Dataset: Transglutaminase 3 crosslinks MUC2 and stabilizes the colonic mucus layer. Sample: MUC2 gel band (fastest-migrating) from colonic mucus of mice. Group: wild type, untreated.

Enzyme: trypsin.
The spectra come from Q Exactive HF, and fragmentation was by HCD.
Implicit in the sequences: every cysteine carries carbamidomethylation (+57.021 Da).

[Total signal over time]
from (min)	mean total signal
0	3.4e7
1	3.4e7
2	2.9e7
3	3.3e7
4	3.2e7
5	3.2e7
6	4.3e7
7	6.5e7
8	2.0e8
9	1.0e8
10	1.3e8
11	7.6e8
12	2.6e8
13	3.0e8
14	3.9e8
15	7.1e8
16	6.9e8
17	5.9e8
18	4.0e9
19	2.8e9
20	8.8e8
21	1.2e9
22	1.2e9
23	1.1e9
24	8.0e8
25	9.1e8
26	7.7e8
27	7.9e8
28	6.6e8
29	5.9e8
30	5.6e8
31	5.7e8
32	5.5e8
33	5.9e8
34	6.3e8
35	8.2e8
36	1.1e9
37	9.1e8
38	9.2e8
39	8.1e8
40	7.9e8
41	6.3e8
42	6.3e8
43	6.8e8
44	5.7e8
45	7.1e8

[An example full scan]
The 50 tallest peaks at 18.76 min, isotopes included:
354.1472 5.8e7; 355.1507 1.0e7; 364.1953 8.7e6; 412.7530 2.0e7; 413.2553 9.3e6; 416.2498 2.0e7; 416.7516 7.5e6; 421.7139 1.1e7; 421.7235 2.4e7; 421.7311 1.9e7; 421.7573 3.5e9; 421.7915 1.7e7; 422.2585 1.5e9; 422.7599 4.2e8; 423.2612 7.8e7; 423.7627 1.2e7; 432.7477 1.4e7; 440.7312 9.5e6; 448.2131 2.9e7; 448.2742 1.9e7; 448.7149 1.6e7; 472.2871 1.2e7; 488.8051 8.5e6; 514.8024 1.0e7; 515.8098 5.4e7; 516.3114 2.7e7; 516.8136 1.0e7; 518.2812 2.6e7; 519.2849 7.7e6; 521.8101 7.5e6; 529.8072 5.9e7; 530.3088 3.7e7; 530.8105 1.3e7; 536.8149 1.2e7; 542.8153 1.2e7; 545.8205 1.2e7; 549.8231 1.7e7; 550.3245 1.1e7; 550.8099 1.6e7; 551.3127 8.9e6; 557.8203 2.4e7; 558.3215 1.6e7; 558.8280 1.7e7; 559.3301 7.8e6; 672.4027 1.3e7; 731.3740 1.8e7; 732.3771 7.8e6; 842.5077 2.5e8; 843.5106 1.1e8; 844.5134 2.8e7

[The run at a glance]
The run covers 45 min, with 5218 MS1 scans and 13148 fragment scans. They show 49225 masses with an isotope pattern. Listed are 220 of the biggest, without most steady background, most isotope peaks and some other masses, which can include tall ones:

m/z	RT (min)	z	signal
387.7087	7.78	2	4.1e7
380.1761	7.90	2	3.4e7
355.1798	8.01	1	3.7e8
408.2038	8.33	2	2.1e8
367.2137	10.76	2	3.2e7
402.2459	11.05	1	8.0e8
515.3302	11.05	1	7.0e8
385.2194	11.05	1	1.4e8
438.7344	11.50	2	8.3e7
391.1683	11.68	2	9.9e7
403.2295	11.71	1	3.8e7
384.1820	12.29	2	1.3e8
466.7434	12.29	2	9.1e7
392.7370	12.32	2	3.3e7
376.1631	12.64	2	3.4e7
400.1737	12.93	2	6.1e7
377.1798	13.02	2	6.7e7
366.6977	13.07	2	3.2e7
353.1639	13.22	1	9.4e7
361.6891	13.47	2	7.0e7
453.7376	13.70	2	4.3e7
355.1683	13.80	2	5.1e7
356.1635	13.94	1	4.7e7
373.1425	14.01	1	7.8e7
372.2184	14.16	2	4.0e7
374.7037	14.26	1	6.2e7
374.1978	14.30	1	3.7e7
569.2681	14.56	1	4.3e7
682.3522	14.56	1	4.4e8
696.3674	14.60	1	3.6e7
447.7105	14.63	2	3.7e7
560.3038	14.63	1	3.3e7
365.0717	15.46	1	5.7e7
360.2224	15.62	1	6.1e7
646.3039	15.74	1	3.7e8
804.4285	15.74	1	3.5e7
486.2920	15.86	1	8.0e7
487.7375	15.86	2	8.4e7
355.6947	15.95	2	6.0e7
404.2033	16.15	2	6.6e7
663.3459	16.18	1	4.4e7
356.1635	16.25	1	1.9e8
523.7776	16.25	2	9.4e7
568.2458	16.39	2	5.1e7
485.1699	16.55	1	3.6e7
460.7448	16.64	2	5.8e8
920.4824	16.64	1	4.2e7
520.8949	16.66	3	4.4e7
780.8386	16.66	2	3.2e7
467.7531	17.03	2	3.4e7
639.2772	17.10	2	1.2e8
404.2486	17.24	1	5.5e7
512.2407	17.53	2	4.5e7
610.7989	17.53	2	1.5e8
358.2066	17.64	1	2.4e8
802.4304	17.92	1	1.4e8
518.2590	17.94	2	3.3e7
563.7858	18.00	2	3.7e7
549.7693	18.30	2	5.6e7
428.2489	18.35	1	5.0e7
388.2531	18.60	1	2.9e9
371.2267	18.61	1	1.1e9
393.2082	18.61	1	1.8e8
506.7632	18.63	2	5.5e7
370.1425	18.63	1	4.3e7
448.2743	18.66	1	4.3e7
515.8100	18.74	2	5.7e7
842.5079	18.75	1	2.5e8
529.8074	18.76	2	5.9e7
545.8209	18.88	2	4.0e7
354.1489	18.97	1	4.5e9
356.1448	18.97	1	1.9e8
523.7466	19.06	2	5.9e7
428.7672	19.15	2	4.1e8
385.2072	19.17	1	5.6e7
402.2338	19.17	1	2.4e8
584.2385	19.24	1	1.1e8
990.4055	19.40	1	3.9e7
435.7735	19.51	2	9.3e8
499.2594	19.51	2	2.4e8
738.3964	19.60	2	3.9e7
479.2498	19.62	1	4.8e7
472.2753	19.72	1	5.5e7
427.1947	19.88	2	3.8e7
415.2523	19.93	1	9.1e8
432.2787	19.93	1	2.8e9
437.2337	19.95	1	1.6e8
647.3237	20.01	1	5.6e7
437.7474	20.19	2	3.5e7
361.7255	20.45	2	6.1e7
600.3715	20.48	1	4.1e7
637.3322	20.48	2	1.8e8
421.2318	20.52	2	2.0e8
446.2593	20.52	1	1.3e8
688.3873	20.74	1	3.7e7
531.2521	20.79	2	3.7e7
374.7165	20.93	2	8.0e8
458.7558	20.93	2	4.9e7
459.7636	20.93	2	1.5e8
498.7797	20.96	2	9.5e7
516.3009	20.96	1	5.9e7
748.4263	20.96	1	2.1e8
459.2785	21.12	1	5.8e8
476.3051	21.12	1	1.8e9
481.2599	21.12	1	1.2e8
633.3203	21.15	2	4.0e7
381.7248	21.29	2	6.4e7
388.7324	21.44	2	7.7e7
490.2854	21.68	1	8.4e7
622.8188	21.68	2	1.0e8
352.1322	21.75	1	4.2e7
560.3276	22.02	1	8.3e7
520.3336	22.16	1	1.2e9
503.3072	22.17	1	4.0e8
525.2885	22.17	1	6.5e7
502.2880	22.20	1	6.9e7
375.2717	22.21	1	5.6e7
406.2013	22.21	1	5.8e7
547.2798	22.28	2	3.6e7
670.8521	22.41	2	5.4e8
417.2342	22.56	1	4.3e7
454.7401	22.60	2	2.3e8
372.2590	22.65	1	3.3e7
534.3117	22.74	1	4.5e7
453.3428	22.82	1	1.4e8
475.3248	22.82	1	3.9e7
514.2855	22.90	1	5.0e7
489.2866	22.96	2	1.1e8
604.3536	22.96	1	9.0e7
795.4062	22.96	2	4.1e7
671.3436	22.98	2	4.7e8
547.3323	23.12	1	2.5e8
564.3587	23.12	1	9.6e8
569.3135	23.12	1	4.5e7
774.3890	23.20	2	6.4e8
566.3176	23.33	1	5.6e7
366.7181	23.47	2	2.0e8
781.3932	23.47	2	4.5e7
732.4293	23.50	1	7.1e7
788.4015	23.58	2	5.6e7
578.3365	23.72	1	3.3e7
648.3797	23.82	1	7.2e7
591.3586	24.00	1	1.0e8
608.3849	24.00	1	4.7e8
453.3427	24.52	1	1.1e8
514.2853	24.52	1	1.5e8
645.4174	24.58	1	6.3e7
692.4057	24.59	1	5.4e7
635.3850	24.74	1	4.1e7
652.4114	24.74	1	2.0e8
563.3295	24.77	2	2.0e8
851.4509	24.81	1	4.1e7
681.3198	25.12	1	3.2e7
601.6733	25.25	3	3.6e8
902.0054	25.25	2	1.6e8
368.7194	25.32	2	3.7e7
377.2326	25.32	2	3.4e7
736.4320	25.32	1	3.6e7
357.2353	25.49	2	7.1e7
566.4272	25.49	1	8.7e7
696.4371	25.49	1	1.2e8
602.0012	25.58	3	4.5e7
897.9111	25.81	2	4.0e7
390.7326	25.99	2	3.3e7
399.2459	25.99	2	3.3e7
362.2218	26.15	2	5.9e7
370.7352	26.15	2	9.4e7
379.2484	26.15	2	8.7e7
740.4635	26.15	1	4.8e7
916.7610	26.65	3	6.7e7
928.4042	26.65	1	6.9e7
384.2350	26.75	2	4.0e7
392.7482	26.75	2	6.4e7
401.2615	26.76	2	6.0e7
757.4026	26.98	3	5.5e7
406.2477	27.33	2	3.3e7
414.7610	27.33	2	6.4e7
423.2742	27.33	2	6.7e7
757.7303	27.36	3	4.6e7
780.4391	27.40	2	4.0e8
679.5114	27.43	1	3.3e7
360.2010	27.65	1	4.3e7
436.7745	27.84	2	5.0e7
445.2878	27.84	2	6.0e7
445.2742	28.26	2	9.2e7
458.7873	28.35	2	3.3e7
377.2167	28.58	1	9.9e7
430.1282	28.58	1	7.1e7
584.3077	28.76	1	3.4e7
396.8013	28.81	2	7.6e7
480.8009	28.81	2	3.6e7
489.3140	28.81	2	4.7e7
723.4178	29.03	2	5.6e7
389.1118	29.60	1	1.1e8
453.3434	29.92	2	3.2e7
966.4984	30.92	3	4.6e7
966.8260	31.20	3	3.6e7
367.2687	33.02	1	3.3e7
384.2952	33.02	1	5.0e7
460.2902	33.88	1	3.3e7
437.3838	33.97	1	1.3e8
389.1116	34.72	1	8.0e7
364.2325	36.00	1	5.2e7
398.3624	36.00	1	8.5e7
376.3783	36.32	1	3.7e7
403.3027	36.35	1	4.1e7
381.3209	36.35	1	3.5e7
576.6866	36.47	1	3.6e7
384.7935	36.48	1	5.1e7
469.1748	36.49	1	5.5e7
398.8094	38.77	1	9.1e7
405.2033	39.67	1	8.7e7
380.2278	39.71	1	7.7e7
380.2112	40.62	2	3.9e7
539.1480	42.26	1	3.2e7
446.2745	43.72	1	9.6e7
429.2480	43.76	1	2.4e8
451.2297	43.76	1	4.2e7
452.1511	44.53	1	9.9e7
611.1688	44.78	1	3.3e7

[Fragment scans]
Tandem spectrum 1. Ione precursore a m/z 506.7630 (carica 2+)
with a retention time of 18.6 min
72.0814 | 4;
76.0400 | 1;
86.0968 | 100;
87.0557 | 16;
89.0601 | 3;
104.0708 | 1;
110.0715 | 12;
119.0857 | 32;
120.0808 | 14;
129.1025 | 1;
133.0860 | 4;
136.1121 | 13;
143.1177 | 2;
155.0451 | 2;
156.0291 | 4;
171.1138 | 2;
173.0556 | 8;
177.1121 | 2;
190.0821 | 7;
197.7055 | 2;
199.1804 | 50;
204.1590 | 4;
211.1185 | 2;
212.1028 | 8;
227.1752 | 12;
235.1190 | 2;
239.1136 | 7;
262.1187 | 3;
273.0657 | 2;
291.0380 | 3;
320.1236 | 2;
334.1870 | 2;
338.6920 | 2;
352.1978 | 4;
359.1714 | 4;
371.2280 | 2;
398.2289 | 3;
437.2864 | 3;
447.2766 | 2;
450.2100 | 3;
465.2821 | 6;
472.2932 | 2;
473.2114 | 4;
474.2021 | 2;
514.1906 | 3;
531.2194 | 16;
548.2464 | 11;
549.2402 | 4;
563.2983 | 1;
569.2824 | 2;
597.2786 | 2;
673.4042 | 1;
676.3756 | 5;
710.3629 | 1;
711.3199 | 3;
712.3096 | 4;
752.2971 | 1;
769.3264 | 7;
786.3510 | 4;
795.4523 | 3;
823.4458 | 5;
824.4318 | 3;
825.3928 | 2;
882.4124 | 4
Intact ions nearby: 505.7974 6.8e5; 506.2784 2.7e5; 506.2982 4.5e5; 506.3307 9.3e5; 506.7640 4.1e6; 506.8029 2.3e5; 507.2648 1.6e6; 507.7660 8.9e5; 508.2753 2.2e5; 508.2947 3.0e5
Sequence: IITHPNFNG - 95%
Peak labels:
76.04  y1 +G
190.08  y2 +N
548.25  y5 +PNF
786.35  y7 +TH
227.18  b2 +II
465.28  b4 +TH
676.38  b6 +PN
338.69  b6(2+)
823.45  b7 +F
173.06  y2-NH3
320.12  y3-NH3
531.22  y5-NH3
769.33  y7-NH3
882.41  y8-NH3
199.18  a2
437.29  a4
795.45  a7
211.12  int(TH-CO)
212.10  int(PN)
235.12  int(HP)
239.11  int(TH)
262.12  int(NF)
334.19  int(ITH-H2O)
352.20  int(ITH)
359.17  int(PNF)
450.21  int(THPN)
473.21  int(PNFN)
86.10  L/I immonium
87.06  N immonium
110.07  H immonium
120.08  F immonium

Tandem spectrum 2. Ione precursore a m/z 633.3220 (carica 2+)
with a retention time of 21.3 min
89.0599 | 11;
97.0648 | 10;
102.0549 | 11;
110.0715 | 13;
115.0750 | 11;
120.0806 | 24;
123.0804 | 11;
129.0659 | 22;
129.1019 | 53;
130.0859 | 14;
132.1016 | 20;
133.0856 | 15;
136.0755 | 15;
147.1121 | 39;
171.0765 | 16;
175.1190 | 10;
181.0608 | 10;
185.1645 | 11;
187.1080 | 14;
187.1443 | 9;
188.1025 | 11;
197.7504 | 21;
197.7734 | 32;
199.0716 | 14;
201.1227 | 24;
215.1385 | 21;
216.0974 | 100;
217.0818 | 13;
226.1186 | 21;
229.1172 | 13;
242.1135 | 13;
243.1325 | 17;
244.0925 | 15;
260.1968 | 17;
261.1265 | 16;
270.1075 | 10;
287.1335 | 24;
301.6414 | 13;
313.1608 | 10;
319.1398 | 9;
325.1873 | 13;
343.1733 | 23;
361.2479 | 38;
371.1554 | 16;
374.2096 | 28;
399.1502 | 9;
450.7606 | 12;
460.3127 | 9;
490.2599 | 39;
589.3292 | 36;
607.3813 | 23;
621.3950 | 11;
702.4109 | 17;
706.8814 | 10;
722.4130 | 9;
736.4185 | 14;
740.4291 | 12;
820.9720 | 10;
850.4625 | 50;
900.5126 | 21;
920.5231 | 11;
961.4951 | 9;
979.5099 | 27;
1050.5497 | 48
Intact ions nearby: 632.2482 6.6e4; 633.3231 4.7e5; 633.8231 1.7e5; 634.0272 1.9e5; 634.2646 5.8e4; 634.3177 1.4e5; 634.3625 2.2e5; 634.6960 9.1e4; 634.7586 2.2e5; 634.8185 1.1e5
Sequence: TNAENEFVTIK - 99%
Peak labels:
147.11  y1 +K
260.20  y2 +I
361.25  y3 +T
460.31  y4 +V
607.38  y5 +F
736.42  y6 +E
850.46  y7 +N
979.51  y8 +E
490.26  y8(2+)
1050.55  y9 +A
216.10  b2 +TN
287.13  b3 +A
129.10  y1-H2O
130.09  y1-NH3
961.50  y8-H2O
199.07  b2-NH3
270.11  b3-NH3
399.15  b4-NH3
188.10  a2
187.14  int(TI-CO)
201.12  int(VT)
215.14  int(TI)
244.09  int(EN)
102.05  E immonium
120.08  F immonium

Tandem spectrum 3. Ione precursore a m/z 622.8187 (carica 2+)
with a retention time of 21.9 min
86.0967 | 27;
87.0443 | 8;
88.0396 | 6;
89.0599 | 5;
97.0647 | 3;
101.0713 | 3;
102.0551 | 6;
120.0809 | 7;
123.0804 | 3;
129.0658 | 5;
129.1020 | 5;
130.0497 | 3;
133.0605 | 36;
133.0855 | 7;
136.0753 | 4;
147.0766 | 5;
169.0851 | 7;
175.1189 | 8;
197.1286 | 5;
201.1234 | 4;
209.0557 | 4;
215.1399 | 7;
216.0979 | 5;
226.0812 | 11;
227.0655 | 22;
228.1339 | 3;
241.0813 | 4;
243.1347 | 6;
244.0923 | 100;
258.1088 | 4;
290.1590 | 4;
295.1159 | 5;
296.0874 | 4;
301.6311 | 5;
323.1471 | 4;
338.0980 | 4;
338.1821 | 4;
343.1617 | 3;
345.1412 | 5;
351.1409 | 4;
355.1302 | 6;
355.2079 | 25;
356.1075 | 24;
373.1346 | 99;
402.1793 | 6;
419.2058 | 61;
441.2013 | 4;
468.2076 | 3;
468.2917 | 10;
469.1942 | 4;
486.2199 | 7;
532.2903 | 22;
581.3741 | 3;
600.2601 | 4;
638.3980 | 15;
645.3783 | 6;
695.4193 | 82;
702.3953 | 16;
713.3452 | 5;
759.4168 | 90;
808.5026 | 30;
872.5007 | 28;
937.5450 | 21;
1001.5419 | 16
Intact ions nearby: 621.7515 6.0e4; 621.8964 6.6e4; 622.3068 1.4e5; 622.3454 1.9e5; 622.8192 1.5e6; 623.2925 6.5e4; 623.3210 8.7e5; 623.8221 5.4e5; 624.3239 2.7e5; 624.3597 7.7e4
Sequence: DQEIGGIIPM(ox)R - 98%
Peak labels:
175.12  y1 +R
419.21  y3 +PM(ox)
532.29  y4 +I
645.38  y5 +I
702.40  y6 +G
759.42  y7 +G
872.50  y8 +I
1001.54  y9 +E
244.09  b2 +DQ
373.13  b3 +E
486.22  b4 +I
600.26  b6 +GG
713.35  b7 +I
355.21  y3-CH4SO
402.18  y3-NH3
468.29  y4-CH4SO
581.37  y5-CH4SO
638.40  y6-CH4SO
695.42  y7-CH4SO
808.50  y8-CH4SO
937.55  y9-CH4SO
226.08  b2-H2O
227.07  b2-NH3
356.11  b3-NH3
468.21  b4-H2O
469.19  b4-NH3
88.04  a1
216.10  a2
345.14  a3
215.14  int(EI-CO)
228.13  int(IGG)
243.13  int(EI)
258.11  int(QE)
86.10  L/I immonium
101.07  Q immonium
102.06  E immonium

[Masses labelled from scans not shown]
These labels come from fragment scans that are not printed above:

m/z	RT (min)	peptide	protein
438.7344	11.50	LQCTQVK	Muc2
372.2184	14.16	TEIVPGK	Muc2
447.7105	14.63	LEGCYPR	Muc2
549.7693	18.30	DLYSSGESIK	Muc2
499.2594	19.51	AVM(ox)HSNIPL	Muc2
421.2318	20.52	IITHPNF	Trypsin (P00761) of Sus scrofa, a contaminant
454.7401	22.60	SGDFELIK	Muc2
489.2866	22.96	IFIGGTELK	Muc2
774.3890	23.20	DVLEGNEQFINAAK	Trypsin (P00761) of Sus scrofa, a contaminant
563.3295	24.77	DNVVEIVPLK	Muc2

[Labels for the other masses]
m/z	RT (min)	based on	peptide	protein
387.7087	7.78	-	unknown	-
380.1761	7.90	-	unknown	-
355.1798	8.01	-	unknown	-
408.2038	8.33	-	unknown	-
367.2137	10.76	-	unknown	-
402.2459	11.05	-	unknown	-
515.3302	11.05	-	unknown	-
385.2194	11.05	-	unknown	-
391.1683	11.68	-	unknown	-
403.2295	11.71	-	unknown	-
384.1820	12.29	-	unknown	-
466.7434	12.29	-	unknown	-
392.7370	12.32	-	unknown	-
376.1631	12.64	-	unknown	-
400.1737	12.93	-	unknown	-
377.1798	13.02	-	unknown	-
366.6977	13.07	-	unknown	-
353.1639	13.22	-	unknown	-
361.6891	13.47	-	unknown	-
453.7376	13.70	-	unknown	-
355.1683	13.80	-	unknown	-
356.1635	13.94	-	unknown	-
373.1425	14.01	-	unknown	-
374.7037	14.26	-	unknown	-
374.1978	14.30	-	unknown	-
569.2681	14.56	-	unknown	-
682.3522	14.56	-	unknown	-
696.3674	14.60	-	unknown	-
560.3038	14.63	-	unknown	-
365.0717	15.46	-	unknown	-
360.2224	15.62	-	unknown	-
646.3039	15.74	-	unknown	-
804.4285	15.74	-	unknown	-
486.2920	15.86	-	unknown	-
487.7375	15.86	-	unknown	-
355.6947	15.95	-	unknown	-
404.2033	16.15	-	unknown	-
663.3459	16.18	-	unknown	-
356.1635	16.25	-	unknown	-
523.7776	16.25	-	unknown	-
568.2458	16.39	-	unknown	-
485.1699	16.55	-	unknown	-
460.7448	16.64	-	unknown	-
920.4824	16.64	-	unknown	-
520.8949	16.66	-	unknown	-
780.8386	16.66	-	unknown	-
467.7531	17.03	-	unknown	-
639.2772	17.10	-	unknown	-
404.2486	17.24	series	probably a PEG-type polymer or detergent, one of a series with steps of C2H4O	-
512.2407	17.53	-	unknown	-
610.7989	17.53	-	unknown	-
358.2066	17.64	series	probably a PEG-type polymer or detergent, one of a series with steps of C2H4O	-
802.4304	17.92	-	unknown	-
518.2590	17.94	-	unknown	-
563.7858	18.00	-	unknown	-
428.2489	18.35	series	probably a PEG-type polymer or detergent, one of a series with steps of C2H4O	-
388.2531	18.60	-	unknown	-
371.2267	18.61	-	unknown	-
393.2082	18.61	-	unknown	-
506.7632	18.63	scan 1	IITHPNFNG	Trypsin (P00761) of Sus scrofa, a contaminant
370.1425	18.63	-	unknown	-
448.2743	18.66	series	probably a PEG-type polymer or detergent, one of a series with steps of C2H4O	-
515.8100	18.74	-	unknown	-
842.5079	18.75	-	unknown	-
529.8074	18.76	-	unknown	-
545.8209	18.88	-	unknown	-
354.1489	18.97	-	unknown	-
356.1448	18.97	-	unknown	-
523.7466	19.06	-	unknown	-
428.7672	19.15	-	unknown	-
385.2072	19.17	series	probably a PEG-type polymer or detergent, one of a series with steps of C2H4O	-
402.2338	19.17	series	probably a PEG-type polymer or detergent, one of a series with steps of C2H4O	-
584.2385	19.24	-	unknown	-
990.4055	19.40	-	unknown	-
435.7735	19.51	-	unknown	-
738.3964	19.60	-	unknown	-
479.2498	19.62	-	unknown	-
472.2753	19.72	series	probably a PEG-type polymer or detergent, one of a series with steps of C2H4O	-
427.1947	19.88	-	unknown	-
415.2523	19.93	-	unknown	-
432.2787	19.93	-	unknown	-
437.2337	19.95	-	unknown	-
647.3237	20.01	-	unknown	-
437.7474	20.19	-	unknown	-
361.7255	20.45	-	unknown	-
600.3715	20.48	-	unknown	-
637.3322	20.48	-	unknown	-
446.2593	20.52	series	probably a PEG-type polymer or detergent, one of a series with steps of C2H4O	-
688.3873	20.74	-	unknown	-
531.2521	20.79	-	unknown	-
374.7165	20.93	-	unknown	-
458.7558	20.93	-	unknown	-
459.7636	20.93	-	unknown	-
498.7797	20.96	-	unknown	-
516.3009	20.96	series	probably a PEG-type polymer or detergent, one of a series with steps of C2H4O	-
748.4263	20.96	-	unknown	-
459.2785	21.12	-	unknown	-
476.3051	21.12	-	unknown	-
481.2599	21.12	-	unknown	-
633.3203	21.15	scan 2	TNAENEFVTIK	KRT1 of Homo sapiens (or a close relative), a contaminant
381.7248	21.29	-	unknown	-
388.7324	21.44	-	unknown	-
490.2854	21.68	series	probably a PEG-type polymer or detergent, one of a series with steps of C2H4O	-
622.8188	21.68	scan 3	DQEIGGIIPM(ox)R	Muc2
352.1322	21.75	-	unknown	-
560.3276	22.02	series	probably a PEG-type polymer or detergent, one of a series with steps of C2H4O	-
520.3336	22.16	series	probably a PEG-type polymer or detergent, one of a series with steps of C2H4O	-
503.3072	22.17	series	probably a PEG-type polymer or detergent, one of a series with steps of C2H4O	-
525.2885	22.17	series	probably a PEG-type polymer or detergent, one of a series with steps of C2H4O	-
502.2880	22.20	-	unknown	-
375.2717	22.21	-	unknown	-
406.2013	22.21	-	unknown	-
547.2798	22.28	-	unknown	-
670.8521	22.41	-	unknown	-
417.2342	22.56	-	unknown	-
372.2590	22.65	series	probably a PEG-type polymer or detergent, one of a series with steps of C2H4O	-
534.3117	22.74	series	probably a PEG-type polymer or detergent, one of a series with steps of C2H4O	-
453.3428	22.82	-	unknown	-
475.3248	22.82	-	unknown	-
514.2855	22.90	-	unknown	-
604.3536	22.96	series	probably a PEG-type polymer or detergent, one of a series with steps of C2H4O	-
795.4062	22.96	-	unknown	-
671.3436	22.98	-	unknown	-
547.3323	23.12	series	probably a PEG-type polymer or detergent, one of a series with steps of C2H4O	-
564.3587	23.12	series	probably a PEG-type polymer or detergent, one of a series with steps of C2H4O	-
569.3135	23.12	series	probably a PEG-type polymer or detergent, one of a series with steps of C2H4O	-
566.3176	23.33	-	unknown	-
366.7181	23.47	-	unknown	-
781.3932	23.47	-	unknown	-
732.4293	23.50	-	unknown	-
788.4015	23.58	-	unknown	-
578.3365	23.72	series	probably a PEG-type polymer or detergent, one of a series with steps of C2H4O	-
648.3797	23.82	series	probably a PEG-type polymer or detergent, one of a series with steps of C2H4O	-
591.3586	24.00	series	probably a PEG-type polymer or detergent, one of a series with steps of C2H4O	-
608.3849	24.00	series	probably a PEG-type polymer or detergent, one of a series with steps of C2H4O	-
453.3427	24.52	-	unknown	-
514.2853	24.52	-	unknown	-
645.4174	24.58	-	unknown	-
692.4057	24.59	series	probably a PEG-type polymer or detergent, one of a series with steps of C2H4O	-
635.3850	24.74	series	probably a PEG-type polymer or detergent, one of a series with steps of C2H4O	-
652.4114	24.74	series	probably a PEG-type polymer or detergent, one of a series with steps of C2H4O	-
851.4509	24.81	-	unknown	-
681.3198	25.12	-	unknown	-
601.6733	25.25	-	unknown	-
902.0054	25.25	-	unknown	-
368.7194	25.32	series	probably a PEG-type polymer or detergent, one of a series with steps of C2H4O	-
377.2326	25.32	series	probably a PEG-type polymer or detergent, one of a series with steps of C2H4O	-
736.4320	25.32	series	probably a PEG-type polymer or detergent, one of a series with steps of C2H4O	-
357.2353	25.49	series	probably a PEG-type polymer or detergent, one of a series with steps of C2H4O	-
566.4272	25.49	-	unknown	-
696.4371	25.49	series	probably a PEG-type polymer or detergent, one of a series with steps of C2H4O	-
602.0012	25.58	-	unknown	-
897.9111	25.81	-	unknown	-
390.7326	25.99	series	probably a PEG-type polymer or detergent, one of a series with steps of C2H4O	-
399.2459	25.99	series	probably a PEG-type polymer or detergent, one of a series with steps of C2H4O	-
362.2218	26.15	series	probably a PEG-type polymer or detergent, one of a series with steps of C2H4O	-
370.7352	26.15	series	probably a PEG-type polymer or detergent, one of a series with steps of C2H4O	-
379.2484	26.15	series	probably a PEG-type polymer or detergent, one of a series with steps of C2H4O	-
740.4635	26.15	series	probably a PEG-type polymer or detergent, one of a series with steps of C2H4O	-
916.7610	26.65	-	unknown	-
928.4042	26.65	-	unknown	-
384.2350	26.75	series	probably a PEG-type polymer or detergent, one of a series with steps of C2H4O	-
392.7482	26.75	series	probably a PEG-type polymer or detergent, one of a series with steps of C2H4O	-
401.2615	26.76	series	probably a PEG-type polymer or detergent, one of a series with steps of C2H4O	-
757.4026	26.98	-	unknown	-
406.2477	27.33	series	probably a PEG-type polymer or detergent, one of a series with steps of C2H4O	-
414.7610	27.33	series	probably a PEG-type polymer or detergent, one of a series with steps of C2H4O	-
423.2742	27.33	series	probably a PEG-type polymer or detergent, one of a series with steps of C2H4O	-
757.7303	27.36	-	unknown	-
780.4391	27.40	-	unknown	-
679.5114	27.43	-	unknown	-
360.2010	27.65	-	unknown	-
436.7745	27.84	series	probably a PEG-type polymer or detergent, one of a series with steps of C2H4O	-
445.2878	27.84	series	probably a PEG-type polymer or detergent, one of a series with steps of C2H4O	-
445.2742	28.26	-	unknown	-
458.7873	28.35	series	probably a PEG-type polymer or detergent, one of a series with steps of C2H4O	-
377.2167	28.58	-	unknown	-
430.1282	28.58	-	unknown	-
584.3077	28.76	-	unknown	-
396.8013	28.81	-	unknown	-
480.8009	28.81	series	probably a PEG-type polymer or detergent, one of a series with steps of C2H4O	-
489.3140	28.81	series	probably a PEG-type polymer or detergent, one of a series with steps of C2H4O	-
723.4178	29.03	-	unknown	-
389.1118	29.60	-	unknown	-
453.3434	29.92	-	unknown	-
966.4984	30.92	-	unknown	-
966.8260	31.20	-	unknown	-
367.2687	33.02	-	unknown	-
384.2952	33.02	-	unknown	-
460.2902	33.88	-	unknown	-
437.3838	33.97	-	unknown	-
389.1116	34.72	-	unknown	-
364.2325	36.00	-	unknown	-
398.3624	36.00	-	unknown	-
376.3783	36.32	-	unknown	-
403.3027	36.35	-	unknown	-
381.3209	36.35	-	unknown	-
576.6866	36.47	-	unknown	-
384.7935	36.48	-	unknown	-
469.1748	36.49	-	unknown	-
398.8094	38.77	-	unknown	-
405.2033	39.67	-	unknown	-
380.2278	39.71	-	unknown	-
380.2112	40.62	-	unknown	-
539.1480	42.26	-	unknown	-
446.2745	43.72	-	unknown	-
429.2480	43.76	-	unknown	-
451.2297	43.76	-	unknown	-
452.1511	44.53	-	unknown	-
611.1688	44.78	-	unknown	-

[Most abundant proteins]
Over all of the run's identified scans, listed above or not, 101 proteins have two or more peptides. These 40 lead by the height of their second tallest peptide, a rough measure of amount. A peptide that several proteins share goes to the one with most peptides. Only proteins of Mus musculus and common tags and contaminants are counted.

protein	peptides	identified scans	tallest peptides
Trypsin (P00761, Sus scrofa), a common contaminant	17	30	3.5e9 7.6e8 6.4e8
Mucin-2 (Muc2, Q80Z19)	107	138	2.5e8 2.4e8 2.3e8
Keratin, type II cytoskeletal 1 (KRT1, P04264, Homo sapiens), a common contaminant	27	32	4.4e7 4.0e7 3.3e7
Keratin, type I cytoskeletal 10 (KRT10, P13645, Homo sapiens), a common contaminant	26	31	2.6e7 2.6e7 1.4e7
Keratin, type II cytoskeletal 8 (Krt8, P11679)	19	23	3.1e7 2.5e7 2.2e7
Albumin (ALB, P02769, Bos taurus), a common contaminant	20	22	3.1e7 2.1e7 2.0e7
Albumin (Alb, P07724)	16	19	1.9e7 1.4e7 3.2e6
Keratin, type I cytoskeletal 19 (Krt19, P19001)	21	25	1.4e7 1.3e7 1.2e7
Keratin, type I cytoskeletal 9 (KRT9, P35527, Homo sapiens), a common contaminant	19	22	2.3e7 1.2e7 1.1e7
Keratin, type II cytoskeletal 2 epidermal (KRT2, P35908, Homo sapiens), a common contaminant	22	25	2.2e7 1.1e7 1.1e7
Mucin-2 (Fcgbp, E9Q9C6)	43	46	1.2e7 8.3e6 7.5e6
Galectin-4 (Lgals4, Q8K419)	13	15	1.0e7 7.6e6 7.4e6
Dermcidin (DCD, P81605, Homo sapiens), a common contaminant	4	5	1.9e7 5.5e6 8.1e5
Histone H1.3 (H1-3, P43277)	7	7	1.6e7 4.6e6 4.4e6
Histone H2B type 1-F/J/L (H2bc7, P10853) (or a close relative)	5	5	4.0e6 3.7e6 1.6e6
Beta-casein (CSN2, P02666, Bos taurus), a common contaminant	2	2	3.9e6 3.5e6
Actin, cytoplasmic 2 (Actg1, P63260) (or a close relative)	4	4	7.5e6 3.4e6 1.8e6
Anterior gradient protein 2 homolog (Agr2, O88312)	4	4	5.0e6 2.8e6 1.3e6
Keratin, type I cytoskeletal 20 (Krt20, Q9D312)	9	12	2.7e6 2.5e6 2.4e6
Histone H2A type 1-B (H2ac4, C0HKE1) (or a close relative)	3	3	3.5e6 2.3e6 1.3e6
Transgelin (Tagln, P37804)	8	8	2.6e6 2.2e6 1.7e6
Keratin, type II cytoskeletal 5 (KRT5, P13647, Homo sapiens), a common contaminant	6	6	4.1e6 2.2e6 1.5e6
Mucin-4 (Muc4, Q8JZM8)	6	6	2.2e6 2.1e6 1.1e6
Histone H3.3 (H3-3a, P84244) (or a close relative)	2	2	4.8e6 2.0e6
AHNAK nucleoprotein (Ahnak, E9Q616)	15	15	7.5e6 1.9e6 1.6e6
Keratin, type I cytoskeletal 14 (KRT14, P02533, Homo sapiens), a common contaminant	7	7	2.1e6 1.8e6 1.4e6
Elongation factor 1-alpha 1 (Eef1a1, P10126)	8	8	3.1e6 1.7e6 1.7e6
Keratin, type I cytoskeletal 18 (Krt18, P05784)	6	6	2.4e6 1.7e6 1.4e6
Tubulin beta-4B chain (Tubb4b, P68372)	5	5	1.9e6 1.7e6 1.4e6
Histone H1.4 (H1-4, P43274)	3	4	2.7e6 1.7e6 1.2e5
Alpha-S1-casein (CSN1S1, P02662, Bos taurus), a common contaminant	2	2	3.0e6 1.6e6
Keratin, type II cytoskeletal 5 (Krt5, Q922U2), a common contaminant	4	4	2.7e6 1.5e6 7.9e5
Plectin (Plec, Q9QXS1)	55	55	1.8e6 1.4e6 1.3e6
Spectrin beta chain, non-erythrocytic 1 (Sptbn1, Q62261)	15	15	1.4e6 1.1e6 7.5e5
Hornerin (HRNR, Q86YZ3, Homo sapiens), a common contaminant	9	12	1.2e6 1.1e6 8.6e5
Calcium-activated chloride channel regulator 1 (Clca1, Q9D7Z6)	7	8	1.6e6 1.1e6 6.3e5
Small ribosomal subunit protein uS2 (Rpsa, P14206)	3	3	1.2e6 1.1e6 2.7e5
Epiplakin (Eppk1, Q8R0W0)	9	9	1.1e6 1.0e6 7.7e5
Polyadenylate-binding protein 1 (Pabpc1, P29341)	6	6	1.1e6 1.0e6 8.6e5
Annexin A11 (Anxa11, P97384)	5	5	1.3e6 1.0e6 9.8e5